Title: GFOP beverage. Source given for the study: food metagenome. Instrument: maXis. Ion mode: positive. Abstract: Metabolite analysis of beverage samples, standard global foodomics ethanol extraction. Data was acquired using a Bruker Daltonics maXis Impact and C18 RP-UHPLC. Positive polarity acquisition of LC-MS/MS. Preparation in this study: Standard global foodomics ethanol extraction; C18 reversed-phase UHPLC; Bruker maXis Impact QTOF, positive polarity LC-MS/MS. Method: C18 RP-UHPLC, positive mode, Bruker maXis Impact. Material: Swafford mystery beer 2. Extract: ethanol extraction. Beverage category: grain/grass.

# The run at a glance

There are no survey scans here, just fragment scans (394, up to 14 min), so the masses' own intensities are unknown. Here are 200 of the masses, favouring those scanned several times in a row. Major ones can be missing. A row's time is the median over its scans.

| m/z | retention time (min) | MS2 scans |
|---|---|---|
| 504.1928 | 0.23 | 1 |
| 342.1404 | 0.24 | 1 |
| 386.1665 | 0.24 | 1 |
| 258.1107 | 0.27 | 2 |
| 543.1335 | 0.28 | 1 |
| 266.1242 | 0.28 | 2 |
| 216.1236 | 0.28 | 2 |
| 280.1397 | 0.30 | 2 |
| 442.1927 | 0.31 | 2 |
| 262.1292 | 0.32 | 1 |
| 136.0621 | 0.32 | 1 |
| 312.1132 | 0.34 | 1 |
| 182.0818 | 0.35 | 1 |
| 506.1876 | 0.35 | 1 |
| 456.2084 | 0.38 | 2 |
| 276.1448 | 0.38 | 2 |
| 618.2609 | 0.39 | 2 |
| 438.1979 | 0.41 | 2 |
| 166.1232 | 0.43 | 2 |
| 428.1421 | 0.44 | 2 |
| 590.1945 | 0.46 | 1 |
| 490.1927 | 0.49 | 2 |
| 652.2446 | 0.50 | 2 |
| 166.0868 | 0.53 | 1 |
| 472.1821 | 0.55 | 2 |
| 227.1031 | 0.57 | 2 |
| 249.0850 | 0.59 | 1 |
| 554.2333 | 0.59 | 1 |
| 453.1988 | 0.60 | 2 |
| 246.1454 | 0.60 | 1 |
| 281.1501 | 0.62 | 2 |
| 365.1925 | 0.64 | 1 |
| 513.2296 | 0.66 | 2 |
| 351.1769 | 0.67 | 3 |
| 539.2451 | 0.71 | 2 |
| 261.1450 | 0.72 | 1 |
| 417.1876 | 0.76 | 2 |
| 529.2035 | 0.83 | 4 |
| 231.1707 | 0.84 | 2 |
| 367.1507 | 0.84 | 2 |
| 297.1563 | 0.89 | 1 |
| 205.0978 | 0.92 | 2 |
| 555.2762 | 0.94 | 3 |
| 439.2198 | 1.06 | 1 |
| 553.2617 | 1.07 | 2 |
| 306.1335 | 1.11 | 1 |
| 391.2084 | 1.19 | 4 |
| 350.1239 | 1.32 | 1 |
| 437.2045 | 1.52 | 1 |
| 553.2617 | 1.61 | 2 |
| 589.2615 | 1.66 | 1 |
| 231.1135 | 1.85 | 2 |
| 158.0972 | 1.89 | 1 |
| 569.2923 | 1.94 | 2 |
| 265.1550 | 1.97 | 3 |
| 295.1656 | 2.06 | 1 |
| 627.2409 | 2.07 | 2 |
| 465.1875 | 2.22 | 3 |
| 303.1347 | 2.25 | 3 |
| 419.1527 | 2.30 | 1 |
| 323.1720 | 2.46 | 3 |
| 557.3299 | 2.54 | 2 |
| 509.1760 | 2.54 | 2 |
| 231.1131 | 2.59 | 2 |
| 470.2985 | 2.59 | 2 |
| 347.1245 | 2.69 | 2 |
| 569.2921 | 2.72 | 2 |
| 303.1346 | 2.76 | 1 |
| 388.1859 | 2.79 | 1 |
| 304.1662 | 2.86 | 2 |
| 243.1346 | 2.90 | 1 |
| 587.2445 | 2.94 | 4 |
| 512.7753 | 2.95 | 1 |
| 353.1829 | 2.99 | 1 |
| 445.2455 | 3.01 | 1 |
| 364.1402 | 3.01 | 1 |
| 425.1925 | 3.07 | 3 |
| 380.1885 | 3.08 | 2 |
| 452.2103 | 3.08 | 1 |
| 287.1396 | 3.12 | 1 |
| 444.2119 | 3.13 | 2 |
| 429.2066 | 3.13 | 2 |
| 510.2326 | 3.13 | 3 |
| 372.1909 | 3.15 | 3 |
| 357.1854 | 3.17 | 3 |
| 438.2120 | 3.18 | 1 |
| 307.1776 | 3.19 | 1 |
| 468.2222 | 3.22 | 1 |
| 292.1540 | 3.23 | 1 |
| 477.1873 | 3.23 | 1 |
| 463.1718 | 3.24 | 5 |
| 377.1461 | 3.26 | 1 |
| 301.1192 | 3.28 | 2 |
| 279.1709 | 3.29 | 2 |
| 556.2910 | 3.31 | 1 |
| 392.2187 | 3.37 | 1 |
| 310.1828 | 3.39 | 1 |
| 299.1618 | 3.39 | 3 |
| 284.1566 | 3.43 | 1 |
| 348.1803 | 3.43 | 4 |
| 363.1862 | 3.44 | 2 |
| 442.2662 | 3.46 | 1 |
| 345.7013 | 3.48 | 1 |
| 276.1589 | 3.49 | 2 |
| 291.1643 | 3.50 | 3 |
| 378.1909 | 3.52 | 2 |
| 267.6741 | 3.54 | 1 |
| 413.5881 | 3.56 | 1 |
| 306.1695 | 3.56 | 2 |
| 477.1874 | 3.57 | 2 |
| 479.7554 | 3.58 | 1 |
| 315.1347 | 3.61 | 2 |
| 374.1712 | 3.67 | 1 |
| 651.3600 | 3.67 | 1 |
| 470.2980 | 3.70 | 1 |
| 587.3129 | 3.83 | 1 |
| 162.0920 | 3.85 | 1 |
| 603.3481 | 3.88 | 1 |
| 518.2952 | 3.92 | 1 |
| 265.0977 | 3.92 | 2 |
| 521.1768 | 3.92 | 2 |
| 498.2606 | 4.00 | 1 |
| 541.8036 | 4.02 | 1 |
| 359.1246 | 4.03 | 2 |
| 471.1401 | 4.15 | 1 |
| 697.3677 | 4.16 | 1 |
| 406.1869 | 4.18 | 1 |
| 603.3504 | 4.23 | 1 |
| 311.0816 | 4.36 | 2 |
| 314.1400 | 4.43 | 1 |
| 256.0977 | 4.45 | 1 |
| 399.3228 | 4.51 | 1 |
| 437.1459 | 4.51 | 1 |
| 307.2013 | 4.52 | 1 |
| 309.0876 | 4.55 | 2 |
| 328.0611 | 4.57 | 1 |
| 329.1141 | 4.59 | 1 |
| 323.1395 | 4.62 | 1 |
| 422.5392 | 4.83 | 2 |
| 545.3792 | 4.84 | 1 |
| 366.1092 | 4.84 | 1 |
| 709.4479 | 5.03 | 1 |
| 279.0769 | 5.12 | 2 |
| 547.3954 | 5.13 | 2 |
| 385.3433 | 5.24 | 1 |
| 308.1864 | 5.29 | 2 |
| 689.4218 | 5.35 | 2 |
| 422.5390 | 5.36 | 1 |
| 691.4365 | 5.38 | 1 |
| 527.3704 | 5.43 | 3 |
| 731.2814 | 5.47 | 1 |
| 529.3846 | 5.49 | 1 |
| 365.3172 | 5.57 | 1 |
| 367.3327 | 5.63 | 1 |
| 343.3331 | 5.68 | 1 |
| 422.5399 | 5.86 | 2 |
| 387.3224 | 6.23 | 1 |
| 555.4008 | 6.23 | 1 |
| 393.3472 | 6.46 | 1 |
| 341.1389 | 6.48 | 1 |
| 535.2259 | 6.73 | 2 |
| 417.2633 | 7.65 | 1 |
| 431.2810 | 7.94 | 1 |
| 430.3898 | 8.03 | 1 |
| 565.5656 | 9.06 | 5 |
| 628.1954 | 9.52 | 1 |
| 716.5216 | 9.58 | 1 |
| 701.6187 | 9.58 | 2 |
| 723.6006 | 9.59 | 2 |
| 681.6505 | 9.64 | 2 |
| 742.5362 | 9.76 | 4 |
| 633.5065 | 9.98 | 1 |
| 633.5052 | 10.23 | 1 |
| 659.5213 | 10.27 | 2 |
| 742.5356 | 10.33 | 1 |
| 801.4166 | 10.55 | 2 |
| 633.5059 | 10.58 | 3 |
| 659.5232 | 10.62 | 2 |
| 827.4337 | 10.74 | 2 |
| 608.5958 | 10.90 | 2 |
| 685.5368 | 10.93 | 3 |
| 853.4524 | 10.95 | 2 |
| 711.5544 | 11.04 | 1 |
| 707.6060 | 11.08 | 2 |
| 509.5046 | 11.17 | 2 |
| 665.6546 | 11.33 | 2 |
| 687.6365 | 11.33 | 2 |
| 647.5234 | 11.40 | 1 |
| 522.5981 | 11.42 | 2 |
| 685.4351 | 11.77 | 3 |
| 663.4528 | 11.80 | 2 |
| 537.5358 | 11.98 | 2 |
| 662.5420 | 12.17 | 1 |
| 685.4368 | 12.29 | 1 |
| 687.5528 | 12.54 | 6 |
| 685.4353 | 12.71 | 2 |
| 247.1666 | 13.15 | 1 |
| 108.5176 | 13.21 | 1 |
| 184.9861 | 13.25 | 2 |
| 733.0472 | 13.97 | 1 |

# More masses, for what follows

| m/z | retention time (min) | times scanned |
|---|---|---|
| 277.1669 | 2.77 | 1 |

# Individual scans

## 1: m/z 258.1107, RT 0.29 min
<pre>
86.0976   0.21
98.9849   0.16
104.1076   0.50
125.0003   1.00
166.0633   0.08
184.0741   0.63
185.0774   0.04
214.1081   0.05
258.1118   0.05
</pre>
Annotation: Putatively Glycero-3-phosphocholine (C8H20NO6P, [M+H]+): C[N+](C)(C)CCOP(=O)([O-])OCC(O)CO. (Lipids and lipid-like molecules / Glycerophospholipids).
Peak assignments: 86.0976 C5H12N+; 98.9849 H4O4P+; 104.1076 C5H14NO+ choline; 125.0003 C2H6O4P+; 166.0633 C5H13NO3P+ from *P(=O)([O-])OCC[N+](C)(C)C; 184.0741 C5H15NO4P+ phosphocholine head group; 258.1118 C8H21NO6P+ (precursor)

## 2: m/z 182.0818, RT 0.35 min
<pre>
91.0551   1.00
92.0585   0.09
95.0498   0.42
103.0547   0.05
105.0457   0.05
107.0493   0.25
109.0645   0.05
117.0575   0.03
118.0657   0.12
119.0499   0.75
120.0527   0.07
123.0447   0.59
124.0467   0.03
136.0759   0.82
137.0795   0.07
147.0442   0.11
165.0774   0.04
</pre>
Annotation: Tyrosine, C9H11NO3, [M+H]+, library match (level 2). SMILES NC(Cc1ccc(O)cc1)C(=O)O.
Peak assignments: 91.0551 C7H7+ benzyl/tropylium; 95.0498 C6H7O+ from *c1ccc(O)cc1; 103.0547 C8H7+ (CH5NO3 lost); 107.0493 C7H7O+ hydroxybenzyl; 109.0645 C7H9O+ from *Cc1ccc(O)cc1; 118.0657 C8H8N+ (CH2O2 + H2O lost); 119.0499 C8H7O+ (CH5NO2 lost); 123.0447 C7H7O2+ (C2H5NO lost); 136.0759 C8H10NO+ tyrosine immonium; 147.0442 C9H7O2+ (H2O + NH3 lost)

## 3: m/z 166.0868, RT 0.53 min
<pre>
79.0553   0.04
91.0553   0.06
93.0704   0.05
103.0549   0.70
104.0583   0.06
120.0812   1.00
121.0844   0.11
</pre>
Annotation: Neutral formula C9H11NO2 ([M+H]+); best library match Phenylalanine, SMILES C(=O)(O)C(N)Cc1ccccc1. Class: Organic acids and derivatives / Carboxylic acids and derivatives.
Peak assignments: 79.0553 C6H7+ from *c1ccccc1; 91.0553 C7H7+ benzyl/tropylium; 93.0704 C7H9+ from *Cc1ccccc1; 103.0549 C8H7+ (CH5NO2 lost); 120.0812 C8H10N+ phenylalanine immonium

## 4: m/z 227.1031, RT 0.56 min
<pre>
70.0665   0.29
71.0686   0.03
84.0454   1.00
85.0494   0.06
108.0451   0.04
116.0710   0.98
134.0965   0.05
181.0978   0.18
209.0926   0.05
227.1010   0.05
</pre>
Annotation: PyroGlu-Pro, C10H14N2O4, [M+H]+, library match (level 2). SMILES O=C1CCC(C(=O)N2CCCC2C(=O)O)N1.
Peak assignments: 84.0454 C4H6NO+ from *C1CCC(=O)N1; 116.0710 C5H10NO2+; 181.0978 C9H13N2O2+ (CH2O2 lost); 209.0926 C10H13N2O3+ (H2O lost); 227.1010 C10H15N2O4+ (precursor)

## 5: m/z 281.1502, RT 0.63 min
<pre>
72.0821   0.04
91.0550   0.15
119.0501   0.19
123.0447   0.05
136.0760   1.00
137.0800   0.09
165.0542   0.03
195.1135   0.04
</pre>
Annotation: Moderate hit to Tyrosyl-Valine, C(=O)(NC(C(=O)O)C(C)C)C(N)Cc1ccc(O)cc1; C14H20N2O4 as [M+H]+. The formula is firmer than the structure. Belongs to Organic acids and derivatives / Carboxylic acids and derivatives.
Peak assignments: 91.0550 C7H7+; 119.0501 C8H7O+; 136.0760 C8H10NO+; 165.0542 C9H9O3+

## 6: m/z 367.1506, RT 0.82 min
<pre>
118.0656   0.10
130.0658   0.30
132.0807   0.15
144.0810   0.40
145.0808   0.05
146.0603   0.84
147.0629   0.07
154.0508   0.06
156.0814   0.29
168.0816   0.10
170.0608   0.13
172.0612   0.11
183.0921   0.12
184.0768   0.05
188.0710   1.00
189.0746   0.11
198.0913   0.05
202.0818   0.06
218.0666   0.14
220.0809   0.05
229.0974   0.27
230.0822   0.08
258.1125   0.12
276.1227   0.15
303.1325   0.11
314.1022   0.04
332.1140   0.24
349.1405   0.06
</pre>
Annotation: [M+H]+ of 1-beta-D-Glucopyranosyl-L-tryptophan (C17H22N2O7); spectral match. NC(Cc1cn(C2OC(CO)C(O)C(O)C2O)c2ccccc12)C(=O)O A positional isomer or stereoisomer could give the same spectrum. Belongs to Nucleosides, nucleotides, and analogues / Nucleoside and nucleotide analogues.
Peak assignments: 118.0656 C8H8N+; 130.0658 C9H8N+ indolylmethyl (quinolinium); 132.0807 C9H10N+; 144.0810 C10H10N+; 146.0603 C9H8NO+; 154.0508 C7H8NO3+; 156.0814 C11H10N+; 168.0816 C12H10N+; 170.0608 C11H8NO+; 172.0612 C7H10NO4+; 183.0921 C12H11N2+; 184.0768 C12H10NO+; 188.0710 C11H10NO2+; 198.0913 C13H12NO+; 218.0666 C8H12NO6+; 229.0974 C13H13N2O2+; 230.0822 C13H12NO3+; 258.1125 C15H16NO3+; 276.1227 C15H18NO4+ (C2H5NO3 lost); 303.1325 C13H21NO7+•; 314.1022 C17H16NO5+ (2 H2O + NH3 lost); 332.1140 C17H18NO6+ (H2O + NH3 lost)

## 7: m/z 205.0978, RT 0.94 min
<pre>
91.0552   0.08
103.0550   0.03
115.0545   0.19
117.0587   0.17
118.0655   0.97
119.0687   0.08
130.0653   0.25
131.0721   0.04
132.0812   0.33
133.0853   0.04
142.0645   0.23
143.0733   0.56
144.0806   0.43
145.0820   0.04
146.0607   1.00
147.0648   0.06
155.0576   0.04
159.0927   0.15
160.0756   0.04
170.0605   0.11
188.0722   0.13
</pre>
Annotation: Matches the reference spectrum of Tryptophan. Formula C11H12N2O2, ion [M+H]+, structure NC(Cc1c[nH]c2ccccc12)C(=O)O. Isomers are not excluded.
Peak assignments: 91.0552 C7H7+; 115.0545 C9H7+ (C2H6N2O2 lost); 117.0587 C8H7N+•; 118.0655 C8H8N+ from *c1c[nH]c2ccccc12; 130.0653 C9H8N+ indolylmethyl (quinolinium); 132.0812 C9H10N+ from *Cc1c[nH]c2ccccc12; 143.0733 C10H9N+•; 144.0806 C10H10N+ (CH3NO2 lost); 146.0607 C9H8NO+ (C2H5NO lost); 159.0927 C10H11N2+ tryptophan immonium; 170.0605 C11H8NO+ (H2O + NH3 lost); 188.0722 C11H10NO2+ (NH3 lost)

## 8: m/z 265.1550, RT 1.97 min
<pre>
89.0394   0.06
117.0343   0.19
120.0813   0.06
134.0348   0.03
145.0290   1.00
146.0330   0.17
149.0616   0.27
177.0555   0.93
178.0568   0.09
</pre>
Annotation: Feruloylputrescine, C14H20N2O3, [M+H]+, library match (level 2). SMILES COc1cc(C=CC(=O)NCCCCN)ccc1O Regioisomers cannot be ruled out by MS2. Compound class: Cinnamic acids and derivatives.
Peak assignments: 89.0394 C7H5+; 117.0343 C8H5O+; 145.0290 C9H5O2+; 177.0555 C10H9O3+ feruloyl acylium

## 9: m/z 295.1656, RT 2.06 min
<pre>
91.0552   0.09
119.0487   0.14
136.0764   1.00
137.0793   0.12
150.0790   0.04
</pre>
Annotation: H-Tyr-Leu-OH, CC(C)CC(NC(=O)C(N)Cc1ccc(O)cc1)C(=O)O or a close isomer (C15H22N2O4, [M+H]+). Likely class: Carboxylic acids and derivatives.
Possible structures for C15H22N2O4 [M+H]+ (probability): H-Tyr-Leu-OH, CC(C)CC(NC(=O)C(N)Cc1ccc(O)cc1)C(=O)O 0.41; H-Tyr-Ile-OH, CCC(C)C(NC(=O)C(N)Cc1ccc(O)cc1)C(=O)O 0.09; not listed 0.50
Peak assignments: 91.0552 C7H7+; 119.0487 C8H7O+; 136.0764 C8H10NO+

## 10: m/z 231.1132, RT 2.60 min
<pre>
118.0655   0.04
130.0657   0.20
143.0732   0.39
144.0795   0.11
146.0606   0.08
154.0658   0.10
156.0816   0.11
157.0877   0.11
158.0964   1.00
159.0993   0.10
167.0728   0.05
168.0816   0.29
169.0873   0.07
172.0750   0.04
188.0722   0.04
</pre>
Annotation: Tetrahydroharman-3-carboxylic acid, C13H14N2O2, [M+H]+, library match (level 2). SMILES c12c([nH]c3ccccc13)C(C)NC(C(=O)O)C2 Stereochemistry is not determined.
Peak assignments: 118.0655 C8H8N+; 130.0657 C9H8N+ indolylmethyl (quinolinium); 143.0732 C10H9N+•; 146.0606 C9H8NO+ (C4H7NO lost); 154.0658 C11H8N+ (C2H7NO2 lost); 156.0816 C11H10N+ (C2H5NO2 lost); 158.0964 C11H12N+ (C2H3NO2 lost); 168.0816 C12H10N+ (CH5NO2 lost); 188.0722 C11H10NO2+ (C2H5N lost)

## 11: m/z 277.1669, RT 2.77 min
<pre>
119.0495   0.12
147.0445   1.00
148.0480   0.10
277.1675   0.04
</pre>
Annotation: Putatively Coumaroyl agmatine (C14H20N4O2, [M+H]+): NC(N)=NCCCCNC(=O)C=Cc1ccc(O)cc1 No standard was run, so an isomer is possible.
Peak assignments: 119.0495 C8H7O+ from *C=Cc1ccc(O)cc1; 147.0445 C9H7O2+ coumaroyl acylium; 277.1675 C14H21N4O2+ (precursor)

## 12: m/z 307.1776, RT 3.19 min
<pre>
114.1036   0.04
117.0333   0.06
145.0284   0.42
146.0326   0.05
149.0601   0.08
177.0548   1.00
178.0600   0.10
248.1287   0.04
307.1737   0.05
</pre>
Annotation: Tentative: Feruloyl agmatine (C15H22N4O3, [M+H]+), COc1cc(C=CC(=O)NCCCCN=C(N)N)ccc1O, or a close isomer. Compound class: Phenylpropanoids and polyketides / Cinnamic acids and derivatives.
Peak assignments: 114.1036 C5H12N3+; 117.0333 C8H5O+; 145.0284 C9H5O2+; 149.0601 C9H9O2+; 177.0548 C10H9O3+; 248.1287 C14H18NO3+ (CH5N3 lost)

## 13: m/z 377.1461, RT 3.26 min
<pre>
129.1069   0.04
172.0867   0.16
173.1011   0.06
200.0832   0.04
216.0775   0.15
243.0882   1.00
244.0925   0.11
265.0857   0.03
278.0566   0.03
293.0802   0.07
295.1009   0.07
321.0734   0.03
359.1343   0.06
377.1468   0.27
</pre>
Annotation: Best structure, with high confidence: Riboflavin, Cc1cc2nc3c(=O)[nH]c(=O)nc-3n(CC(O)C(O)C(O)CO)c2cc1C (C17H20N4O6, [M+H]+). Likely class: Pteridines and derivatives.
Possible structures for C17H20N4O6 [M+H]+ (probability): Riboflavin, Cc1cc2nc3c(=O)[nH]c(=O)nc-3n(CC(O)C(O)C(O)CO)c2cc1C 0.92; not listed 0.08
Peak assignments: 172.0867 C10H10N3+; 200.0832 C11H10N3O+; 216.0775 C11H10N3O2+; 359.1343 C17H19N4O5+ (H2O lost); 377.1468 C17H21N4O6+ (precursor)

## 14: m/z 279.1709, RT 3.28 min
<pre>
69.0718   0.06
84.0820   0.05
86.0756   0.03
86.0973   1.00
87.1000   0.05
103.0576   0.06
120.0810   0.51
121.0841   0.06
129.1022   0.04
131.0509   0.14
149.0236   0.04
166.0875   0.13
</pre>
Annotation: Level 2: H-Leu-Phe-OH | C15H22N2O3 | [M+H]+ | C(c1ccccc1)C(NC(=O)C(N)CC(C)C)C(=O)O Stereochemistry is not determined.
Peak assignments: 84.0820 C5H10N+; 86.0973 C5H12N+; 120.0810 C8H10N+; 129.1022 C6H13N2O+; 149.0236 C8H5O3+; 166.0875 C9H12NO2+

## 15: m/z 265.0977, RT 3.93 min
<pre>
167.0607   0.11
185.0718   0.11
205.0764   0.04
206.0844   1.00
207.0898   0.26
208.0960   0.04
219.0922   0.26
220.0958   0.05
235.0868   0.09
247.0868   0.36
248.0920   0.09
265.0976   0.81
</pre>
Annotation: Likely Perlolyrine, OCc1ccc(-c2nccc3c2[nH]c2ccccc23)o1 (C16H12N2O2, [M+H]+).
Possible structures for C16H12N2O2 [M+H]+ (probability): Perlolyrine, OCc1ccc(-c2nccc3c2[nH]c2ccccc23)o1 0.74; not listed 0.26
Peak assignments: 167.0607 C11H7N2+ from *c1nccc2c1[nH]c1ccccc12; 185.0718 C11H9N2O+ (C5H4O lost); 206.0844 C14H10N2+•; 219.0922 C15H11N2+ (CH2O2 lost); 235.0868 C15H11N2O+ (CH2O lost); 247.0868 C16H11N2O+ (H2O lost); 265.0976 C16H13N2O2+ (precursor)

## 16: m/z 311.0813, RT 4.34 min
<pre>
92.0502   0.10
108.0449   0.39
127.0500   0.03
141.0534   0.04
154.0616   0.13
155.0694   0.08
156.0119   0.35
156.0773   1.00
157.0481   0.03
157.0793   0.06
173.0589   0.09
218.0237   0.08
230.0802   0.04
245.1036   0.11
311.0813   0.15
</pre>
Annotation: Likely Sulfadimethoxine, COc1cc(NS(=O)(=O)c2ccc(N)cc2)nc(OC)n1 (C12H14N4O4S, [M+H]+).
Possible structures for C12H14N4O4S [M+H]+ (probability): Sulfadimethoxine, COc1cc(NS(=O)(=O)c2ccc(N)cc2)nc(OC)n1 0.79; sulphamoprine, COc1cc(OC)nc(NS(=O)(=O)c2ccc(N)cc2)n1 0.09; Sulfadoxine, COc1ncnc(NS(=O)(=O)c2ccc(N)cc2)c1OC 0.05; not listed 0.07
Peak assignments: 92.0502 C6H6N+ from *c1ccc(N)cc1; 108.0449 C6H6NO+; 154.0616 C6H8N3O2+ from *Nc1cc(OC)nc(OC)n1; 156.0119 C6H6NO2S+ from *S(=O)(=O)c1ccc(N)cc1; 156.0773 C6H10N3O2+ from *Nc1cc(OC)nc(OC)n1; 218.0237 C6H8N3O4S+ from *S(=O)(=O)Nc1cc(OC)nc(OC)n1; 245.1036 C12H13N4O2+ (H2O2S lost); 311.0813 C12H15N4O4S+ (precursor)

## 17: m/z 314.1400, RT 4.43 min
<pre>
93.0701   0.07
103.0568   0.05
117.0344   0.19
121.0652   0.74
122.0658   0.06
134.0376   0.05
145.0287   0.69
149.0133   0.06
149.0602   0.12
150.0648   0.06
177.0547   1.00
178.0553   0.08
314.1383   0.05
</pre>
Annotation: [M+H]+ of feruloyltyramine (C18H19NO4); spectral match. COc1cc(C=CC(=O)NCCc2ccc(O)cc2)ccc1O.
Peak assignments: 93.0701 C7H9+; 117.0344 C8H5O+; 121.0652 C8H9O+ from *CCc1ccc(O)cc1; 145.0287 C9H5O2+; 149.0602 C9H9O2+ from *C=Cc1ccc(O)c(OC)c1; 177.0547 C10H9O3+ feruloyl acylium; 314.1383 C18H20NO4+ (precursor)

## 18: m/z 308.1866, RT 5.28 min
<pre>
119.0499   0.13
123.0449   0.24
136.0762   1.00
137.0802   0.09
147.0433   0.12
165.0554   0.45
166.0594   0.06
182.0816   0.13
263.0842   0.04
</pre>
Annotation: Tyr-C8:0, C17H25NO4, [M+H]+, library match (level 2). SMILES CCCCCCCC(=O)NC(Cc1ccc(O)cc1)C(=O)O.
Peak assignments: 119.0499 C8H7O+; 123.0449 C7H7O2+; 136.0762 C8H10NO+ tyrosine immonium; 165.0554 C9H9O3+ from *C(Cc1ccc(O)cc1)C(=O)O; 182.0816 C9H12NO3+ from *NC(Cc1ccc(O)cc1)C(=O)O

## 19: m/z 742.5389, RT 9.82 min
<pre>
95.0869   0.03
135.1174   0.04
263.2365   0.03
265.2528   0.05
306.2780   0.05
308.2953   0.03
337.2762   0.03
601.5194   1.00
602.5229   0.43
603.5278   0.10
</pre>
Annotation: Fragments are those of a phosphatidylethanolamine. Mass fits PE 36:3, C41H76NO8P, as [M+H]+. Sum composition; the individual chains are not resolved.
Peak assignments: 265.2528 C18H33O+; 601.5194 C39H69O4+

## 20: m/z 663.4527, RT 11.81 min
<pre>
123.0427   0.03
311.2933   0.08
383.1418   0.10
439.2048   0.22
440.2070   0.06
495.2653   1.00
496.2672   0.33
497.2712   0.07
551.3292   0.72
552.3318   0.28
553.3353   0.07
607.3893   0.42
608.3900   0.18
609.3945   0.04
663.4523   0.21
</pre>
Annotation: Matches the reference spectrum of Tris(2,4-di-tert-butylphenyl)phosphate. Formula C42H63O4P, ion [M+H]+, structure c1(C(C)(C)C)ccc(OP(=O)(Oc2ccc(C(C)(C)C)cc2C(C)(C)C)Oc2ccc(C(C)(C)C)cc2C(C)(C)C)c(C(C)(C)C)c1. A positional isomer or stereoisomer could give the same spectrum. Belongs to Organic acids and derivatives > Organic phosphoric acids and derivatives.
Peak assignments: 383.1418 C22H24O4P+; 439.2048 C26H32O4P+; 495.2653 C30H40O4P+; 551.3292 C34H48O4P+; 663.4523 C42H64O4P+ (precursor)

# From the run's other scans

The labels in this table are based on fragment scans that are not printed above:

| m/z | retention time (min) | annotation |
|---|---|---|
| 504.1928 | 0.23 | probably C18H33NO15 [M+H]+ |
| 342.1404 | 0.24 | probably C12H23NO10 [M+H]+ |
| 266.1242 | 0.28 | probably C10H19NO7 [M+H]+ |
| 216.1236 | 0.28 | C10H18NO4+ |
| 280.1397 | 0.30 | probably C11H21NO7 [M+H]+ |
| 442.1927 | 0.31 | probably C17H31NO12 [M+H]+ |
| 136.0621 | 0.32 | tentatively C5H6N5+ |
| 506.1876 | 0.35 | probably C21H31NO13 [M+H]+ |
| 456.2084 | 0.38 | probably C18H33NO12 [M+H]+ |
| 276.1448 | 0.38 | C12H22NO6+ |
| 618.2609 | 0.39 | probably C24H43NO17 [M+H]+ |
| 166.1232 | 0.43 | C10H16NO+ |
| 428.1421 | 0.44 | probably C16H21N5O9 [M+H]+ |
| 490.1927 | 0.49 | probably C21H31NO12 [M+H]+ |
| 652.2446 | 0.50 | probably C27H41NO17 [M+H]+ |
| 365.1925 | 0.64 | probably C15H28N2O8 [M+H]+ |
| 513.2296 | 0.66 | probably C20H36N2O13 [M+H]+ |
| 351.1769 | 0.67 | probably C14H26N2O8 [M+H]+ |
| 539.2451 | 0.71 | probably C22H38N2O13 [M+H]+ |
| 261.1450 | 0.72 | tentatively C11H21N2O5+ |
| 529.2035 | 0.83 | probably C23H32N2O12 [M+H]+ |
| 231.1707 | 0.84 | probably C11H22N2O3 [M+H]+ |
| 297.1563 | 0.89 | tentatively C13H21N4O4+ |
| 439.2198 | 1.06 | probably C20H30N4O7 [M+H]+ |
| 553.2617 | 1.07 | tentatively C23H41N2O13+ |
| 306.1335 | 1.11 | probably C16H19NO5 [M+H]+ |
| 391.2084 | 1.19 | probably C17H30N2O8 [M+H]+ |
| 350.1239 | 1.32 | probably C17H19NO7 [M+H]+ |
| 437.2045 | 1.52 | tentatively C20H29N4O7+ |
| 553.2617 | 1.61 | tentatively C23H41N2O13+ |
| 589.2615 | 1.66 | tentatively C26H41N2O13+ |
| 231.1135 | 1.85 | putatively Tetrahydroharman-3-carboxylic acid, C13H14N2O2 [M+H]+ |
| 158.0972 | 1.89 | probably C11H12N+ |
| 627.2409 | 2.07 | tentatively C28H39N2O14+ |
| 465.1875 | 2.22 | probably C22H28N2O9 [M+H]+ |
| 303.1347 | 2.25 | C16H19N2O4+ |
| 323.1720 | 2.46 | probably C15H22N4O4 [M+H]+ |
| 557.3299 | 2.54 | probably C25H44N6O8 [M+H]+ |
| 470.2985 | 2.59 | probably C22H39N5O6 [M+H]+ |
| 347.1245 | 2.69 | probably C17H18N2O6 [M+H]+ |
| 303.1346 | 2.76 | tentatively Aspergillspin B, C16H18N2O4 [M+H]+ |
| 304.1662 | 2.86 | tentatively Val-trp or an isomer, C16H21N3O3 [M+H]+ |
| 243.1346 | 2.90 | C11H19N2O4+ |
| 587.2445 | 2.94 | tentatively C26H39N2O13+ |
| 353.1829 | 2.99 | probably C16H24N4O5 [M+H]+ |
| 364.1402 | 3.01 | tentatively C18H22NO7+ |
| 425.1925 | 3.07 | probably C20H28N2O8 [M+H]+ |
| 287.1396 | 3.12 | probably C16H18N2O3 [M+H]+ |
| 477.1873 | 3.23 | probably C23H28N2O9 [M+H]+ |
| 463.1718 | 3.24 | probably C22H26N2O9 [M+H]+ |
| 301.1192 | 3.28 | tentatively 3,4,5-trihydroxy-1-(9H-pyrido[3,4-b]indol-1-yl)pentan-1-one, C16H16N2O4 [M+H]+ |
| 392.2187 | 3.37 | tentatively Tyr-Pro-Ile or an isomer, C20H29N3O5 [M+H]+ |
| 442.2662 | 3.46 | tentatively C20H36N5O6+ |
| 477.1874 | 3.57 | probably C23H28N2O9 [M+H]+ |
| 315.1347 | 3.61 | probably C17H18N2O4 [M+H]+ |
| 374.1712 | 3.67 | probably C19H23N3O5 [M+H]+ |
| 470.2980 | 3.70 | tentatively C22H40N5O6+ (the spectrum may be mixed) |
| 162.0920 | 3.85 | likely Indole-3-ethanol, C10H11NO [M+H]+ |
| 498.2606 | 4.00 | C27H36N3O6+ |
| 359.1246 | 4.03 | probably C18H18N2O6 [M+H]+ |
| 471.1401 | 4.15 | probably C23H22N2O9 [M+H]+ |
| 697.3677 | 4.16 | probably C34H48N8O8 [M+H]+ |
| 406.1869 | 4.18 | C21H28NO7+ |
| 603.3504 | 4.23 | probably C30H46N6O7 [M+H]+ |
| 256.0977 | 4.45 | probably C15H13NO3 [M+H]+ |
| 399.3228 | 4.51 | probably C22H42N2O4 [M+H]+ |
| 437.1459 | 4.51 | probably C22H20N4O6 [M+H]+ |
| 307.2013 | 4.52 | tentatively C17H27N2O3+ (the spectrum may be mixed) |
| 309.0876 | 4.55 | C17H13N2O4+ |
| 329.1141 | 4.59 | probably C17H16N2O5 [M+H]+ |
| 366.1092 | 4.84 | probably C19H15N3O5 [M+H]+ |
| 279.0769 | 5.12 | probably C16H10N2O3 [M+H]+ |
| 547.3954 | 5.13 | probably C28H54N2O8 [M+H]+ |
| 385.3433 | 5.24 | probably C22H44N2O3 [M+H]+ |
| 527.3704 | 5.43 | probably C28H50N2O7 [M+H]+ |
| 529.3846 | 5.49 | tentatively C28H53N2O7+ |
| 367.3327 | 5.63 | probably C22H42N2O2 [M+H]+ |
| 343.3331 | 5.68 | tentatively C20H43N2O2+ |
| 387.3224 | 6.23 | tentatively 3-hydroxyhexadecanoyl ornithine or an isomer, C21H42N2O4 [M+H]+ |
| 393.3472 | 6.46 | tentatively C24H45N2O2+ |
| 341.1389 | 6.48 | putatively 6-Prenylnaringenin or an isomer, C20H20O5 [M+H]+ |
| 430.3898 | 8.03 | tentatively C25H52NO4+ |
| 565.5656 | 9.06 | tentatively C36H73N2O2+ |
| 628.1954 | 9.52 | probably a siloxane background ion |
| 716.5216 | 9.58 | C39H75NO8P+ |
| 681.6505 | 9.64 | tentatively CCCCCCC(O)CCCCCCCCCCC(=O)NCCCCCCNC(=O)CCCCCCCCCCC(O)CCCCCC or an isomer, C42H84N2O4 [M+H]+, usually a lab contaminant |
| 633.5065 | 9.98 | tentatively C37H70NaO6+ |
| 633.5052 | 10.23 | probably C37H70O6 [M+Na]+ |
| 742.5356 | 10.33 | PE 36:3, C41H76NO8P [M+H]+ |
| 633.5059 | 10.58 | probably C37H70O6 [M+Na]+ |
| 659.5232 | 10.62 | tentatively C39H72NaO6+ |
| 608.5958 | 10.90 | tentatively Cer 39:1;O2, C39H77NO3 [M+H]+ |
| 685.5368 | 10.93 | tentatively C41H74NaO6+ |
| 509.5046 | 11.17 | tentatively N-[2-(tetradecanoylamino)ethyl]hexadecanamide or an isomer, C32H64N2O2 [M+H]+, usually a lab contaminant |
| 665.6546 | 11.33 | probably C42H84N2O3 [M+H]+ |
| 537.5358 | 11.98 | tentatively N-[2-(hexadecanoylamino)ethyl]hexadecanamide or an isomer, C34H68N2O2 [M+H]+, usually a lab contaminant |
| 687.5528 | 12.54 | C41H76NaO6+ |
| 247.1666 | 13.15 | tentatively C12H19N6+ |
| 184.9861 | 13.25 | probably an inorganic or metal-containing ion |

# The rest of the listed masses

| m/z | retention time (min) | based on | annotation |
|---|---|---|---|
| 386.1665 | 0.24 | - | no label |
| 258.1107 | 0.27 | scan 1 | putatively Glycero-3-phosphocholine, C8H20NO6P [M+H]+ |
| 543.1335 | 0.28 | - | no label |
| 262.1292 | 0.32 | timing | probably [M+H-H2O]+ of the molecule that gives 280.1397 (C11H21NO7) |
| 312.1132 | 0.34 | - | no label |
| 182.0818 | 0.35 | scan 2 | putatively Tyrosine, C9H11NO3 [M+H]+ |
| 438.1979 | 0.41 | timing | probably [M+H-H2O]+ of the molecule that gives 456.2084 (C18H33NO12) |
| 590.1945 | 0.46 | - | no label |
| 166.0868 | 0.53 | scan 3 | putatively Phenylalanine, C9H11NO2 [M+H]+ |
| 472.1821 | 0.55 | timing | probably [M+H-H2O]+ of the molecule that gives 490.1927 (C21H31NO12) |
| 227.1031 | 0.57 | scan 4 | putatively PyroGlu-Pro, C10H14N2O4 [M+H]+ |
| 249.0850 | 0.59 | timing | probably [M+Na]+ of the molecule that gives 227.1031 (putatively PyroGlu-Pro) |
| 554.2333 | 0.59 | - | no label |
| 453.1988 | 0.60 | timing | probably [2M+H]+ of the molecule that gives 227.1031 (putatively PyroGlu-Pro) |
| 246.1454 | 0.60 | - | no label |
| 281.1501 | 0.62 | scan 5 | tentatively Tyrosyl-Valine or an isomer, C14H20N2O4 [M+H]+ |
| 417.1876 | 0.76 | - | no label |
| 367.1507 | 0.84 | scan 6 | putatively 1-beta-D-Glucopyranosyl-L-tryptophan, C17H22N2O7 [M+H]+ |
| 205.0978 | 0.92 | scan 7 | putatively Tryptophan, C11H12N2O2 [M+H]+ |
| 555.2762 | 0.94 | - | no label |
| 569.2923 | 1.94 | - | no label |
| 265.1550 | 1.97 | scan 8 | putatively Feruloylputrescine, C14H20N2O3 [M+H]+ |
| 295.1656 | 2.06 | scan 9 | H-Tyr-Leu-OH or an isomer, C15H22N2O4 [M+H]+ |
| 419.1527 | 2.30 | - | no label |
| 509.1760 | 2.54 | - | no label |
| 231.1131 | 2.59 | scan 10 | putatively Tetrahydroharman-3-carboxylic acid, C13H14N2O2 [M+H]+ |
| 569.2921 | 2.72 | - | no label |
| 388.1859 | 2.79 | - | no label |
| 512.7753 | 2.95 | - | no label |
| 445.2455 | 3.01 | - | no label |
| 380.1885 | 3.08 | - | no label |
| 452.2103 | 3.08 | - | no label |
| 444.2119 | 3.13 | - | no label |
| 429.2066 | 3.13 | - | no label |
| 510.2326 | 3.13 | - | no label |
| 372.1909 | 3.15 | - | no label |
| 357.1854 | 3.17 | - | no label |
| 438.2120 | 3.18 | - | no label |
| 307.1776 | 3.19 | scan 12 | tentatively Feruloyl agmatine or an isomer, C15H22N4O3 [M+H]+ |
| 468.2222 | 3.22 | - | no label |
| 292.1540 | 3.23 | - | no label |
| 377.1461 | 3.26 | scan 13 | Riboflavin, C17H20N4O6 [M+H]+ |
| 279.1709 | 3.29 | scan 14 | putatively H-Leu-Phe-OH or an isomer, C15H22N2O3 [M+H]+ |
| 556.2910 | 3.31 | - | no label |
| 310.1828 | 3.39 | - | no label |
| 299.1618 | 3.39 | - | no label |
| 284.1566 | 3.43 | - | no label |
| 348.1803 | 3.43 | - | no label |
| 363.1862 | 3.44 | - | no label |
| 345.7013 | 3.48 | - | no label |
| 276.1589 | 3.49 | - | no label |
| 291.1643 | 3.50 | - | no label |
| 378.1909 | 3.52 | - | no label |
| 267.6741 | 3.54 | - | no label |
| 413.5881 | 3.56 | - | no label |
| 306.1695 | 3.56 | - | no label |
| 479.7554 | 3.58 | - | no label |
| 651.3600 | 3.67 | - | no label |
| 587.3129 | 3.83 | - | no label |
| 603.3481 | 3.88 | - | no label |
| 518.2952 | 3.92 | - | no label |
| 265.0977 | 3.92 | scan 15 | likely Perlolyrine, C16H12N2O2 [M+H]+ |
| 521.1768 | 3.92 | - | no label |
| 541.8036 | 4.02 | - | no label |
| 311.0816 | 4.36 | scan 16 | likely Sulfadimethoxine, C12H14N4O4S [M+H]+, often an added standard |
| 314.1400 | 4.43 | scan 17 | putatively feruloyltyramine, C18H19NO4 [M+H]+ |
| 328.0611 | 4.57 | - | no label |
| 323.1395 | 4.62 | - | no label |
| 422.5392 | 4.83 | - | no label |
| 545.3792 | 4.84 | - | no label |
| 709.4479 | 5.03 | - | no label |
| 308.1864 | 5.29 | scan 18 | putatively Tyr-C8:0, C17H25NO4 [M+H]+ |
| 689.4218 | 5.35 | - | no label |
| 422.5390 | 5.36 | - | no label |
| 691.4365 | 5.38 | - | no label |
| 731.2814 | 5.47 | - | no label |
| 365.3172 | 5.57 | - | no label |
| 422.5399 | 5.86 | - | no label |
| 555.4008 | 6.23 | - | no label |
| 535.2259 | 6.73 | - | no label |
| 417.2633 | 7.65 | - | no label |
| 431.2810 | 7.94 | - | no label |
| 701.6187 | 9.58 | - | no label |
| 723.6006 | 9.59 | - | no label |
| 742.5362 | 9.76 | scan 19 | PE 36:3, C41H76NO8P [M+H]+ |
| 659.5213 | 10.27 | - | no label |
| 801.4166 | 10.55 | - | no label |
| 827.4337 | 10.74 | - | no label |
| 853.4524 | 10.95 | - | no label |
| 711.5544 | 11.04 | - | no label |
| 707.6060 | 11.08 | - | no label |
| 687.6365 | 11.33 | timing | probably [M+Na]+ of the molecule that gives 665.6546 (C42H84N2O3) |
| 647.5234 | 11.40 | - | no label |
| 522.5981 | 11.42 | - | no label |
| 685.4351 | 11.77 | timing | probably [M+Na]+ of the molecule that gives 663.4528 (putatively Tris(2,4-di-tert-butylphenyl)phosphate), usually a lab contaminant |
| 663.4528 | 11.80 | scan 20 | putatively Tris(2,4-di-tert-butylphenyl)phosphate, C42H63O4P [M+H]+, usually a lab contaminant |
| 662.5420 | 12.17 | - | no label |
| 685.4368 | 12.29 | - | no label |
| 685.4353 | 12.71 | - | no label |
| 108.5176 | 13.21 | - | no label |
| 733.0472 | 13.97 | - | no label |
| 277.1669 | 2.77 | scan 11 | putatively Coumaroyl agmatine, C14H20N4O2 [M+H]+ |

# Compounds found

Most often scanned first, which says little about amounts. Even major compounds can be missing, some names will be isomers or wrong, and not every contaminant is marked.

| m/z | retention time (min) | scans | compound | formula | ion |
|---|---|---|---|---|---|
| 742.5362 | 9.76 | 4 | PE 36:3 | C41H76NO8P | [M+H]+ |
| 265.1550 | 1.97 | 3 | putatively Feruloylputrescine | C14H20N2O3 | [M+H]+ |
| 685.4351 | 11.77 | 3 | putatively Tris(2,4-di-tert-butylphenyl)phosphate, usually a lab contaminant | C42H63O4P | probably [M+Na]+ |
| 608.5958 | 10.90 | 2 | tentatively Cer 39:1;O2 | C39H77NO3 | [M+H]+ |
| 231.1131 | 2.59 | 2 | putatively Tetrahydroharman-3-carboxylic acid | C13H14N2O2 | [M+H]+ |
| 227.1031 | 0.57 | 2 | putatively PyroGlu-Pro | C10H14N2O4 | [M+H]+ |
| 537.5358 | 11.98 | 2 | tentatively N-[2-(hexadecanoylamino)ethyl]hexadecanamide or an isomer, usually a lab contaminant | C34H68N2O2 | [M+H]+ |
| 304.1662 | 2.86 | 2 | tentatively Val-trp or an isomer | C16H21N3O3 | [M+H]+ |
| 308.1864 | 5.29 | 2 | putatively Tyr-C8:0 | C17H25NO4 | [M+H]+ |
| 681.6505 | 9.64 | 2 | tentatively CCCCCCC(O)CCCCCCCCCCC(=O)NCCCCCCNC(=O)CCCCCCCCCCC(O)CCCCCC or an isomer, usually a lab contaminant | C42H84N2O4 | [M+H]+ |
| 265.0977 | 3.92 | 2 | likely Perlolyrine | C16H12N2O2 | [M+H]+ |
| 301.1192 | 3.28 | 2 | tentatively 3,4,5-trihydroxy-1-(9H-pyrido[3,4-b]indol-1-yl)pentan-1-one | C16H16N2O4 | [M+H]+ |
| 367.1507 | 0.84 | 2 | putatively 1-beta-D-Glucopyranosyl-L-tryptophan | C17H22N2O7 | [M+H]+ |
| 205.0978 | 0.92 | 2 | putatively Tryptophan | C11H12N2O2 | [M+H]+ |
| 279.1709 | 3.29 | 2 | putatively H-Leu-Phe-OH or an isomer | C15H22N2O3 | [M+H]+ |
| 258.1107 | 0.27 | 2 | putatively Glycero-3-phosphocholine | C8H20NO6P | [M+H]+ |
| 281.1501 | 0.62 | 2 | tentatively Tyrosyl-Valine or an isomer | C14H20N2O4 | [M+H]+ |
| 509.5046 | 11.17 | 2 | tentatively N-[2-(tetradecanoylamino)ethyl]hexadecanamide or an isomer, usually a lab contaminant | C32H64N2O2 | [M+H]+ |
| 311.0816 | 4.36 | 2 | likely Sulfadimethoxine, often an added standard | C12H14N4O4S | [M+H]+ |
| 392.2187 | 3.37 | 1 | tentatively Tyr-Pro-Ile or an isomer | C20H29N3O5 | [M+H]+ |
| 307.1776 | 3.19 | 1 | tentatively Feruloyl agmatine or an isomer | C15H22N4O3 | [M+H]+ |
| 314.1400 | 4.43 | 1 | putatively feruloyltyramine | C18H19NO4 | [M+H]+ |
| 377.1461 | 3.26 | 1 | Riboflavin | C17H20N4O6 | [M+H]+ |
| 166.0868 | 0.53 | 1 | putatively Phenylalanine | C9H11NO2 | [M+H]+ |
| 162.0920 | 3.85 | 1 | likely Indole-3-ethanol | C10H11NO | [M+H]+ |
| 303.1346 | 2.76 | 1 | tentatively Aspergillspin B | C16H18N2O4 | [M+H]+ |
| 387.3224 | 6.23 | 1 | tentatively 3-hydroxyhexadecanoyl ornithine or an isomer | C21H42N2O4 | [M+H]+ |
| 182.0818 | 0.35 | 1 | putatively Tyrosine | C9H11NO3 | [M+H]+ |
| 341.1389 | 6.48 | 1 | putatively 6-Prenylnaringenin or an isomer | C20H20O5 | [M+H]+ |
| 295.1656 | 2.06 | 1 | H-Tyr-Leu-OH or an isomer | C15H22N2O4 | [M+H]+ |
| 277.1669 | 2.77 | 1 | putatively Coumaroyl agmatine | C14H20N4O2 | [M+H]+ |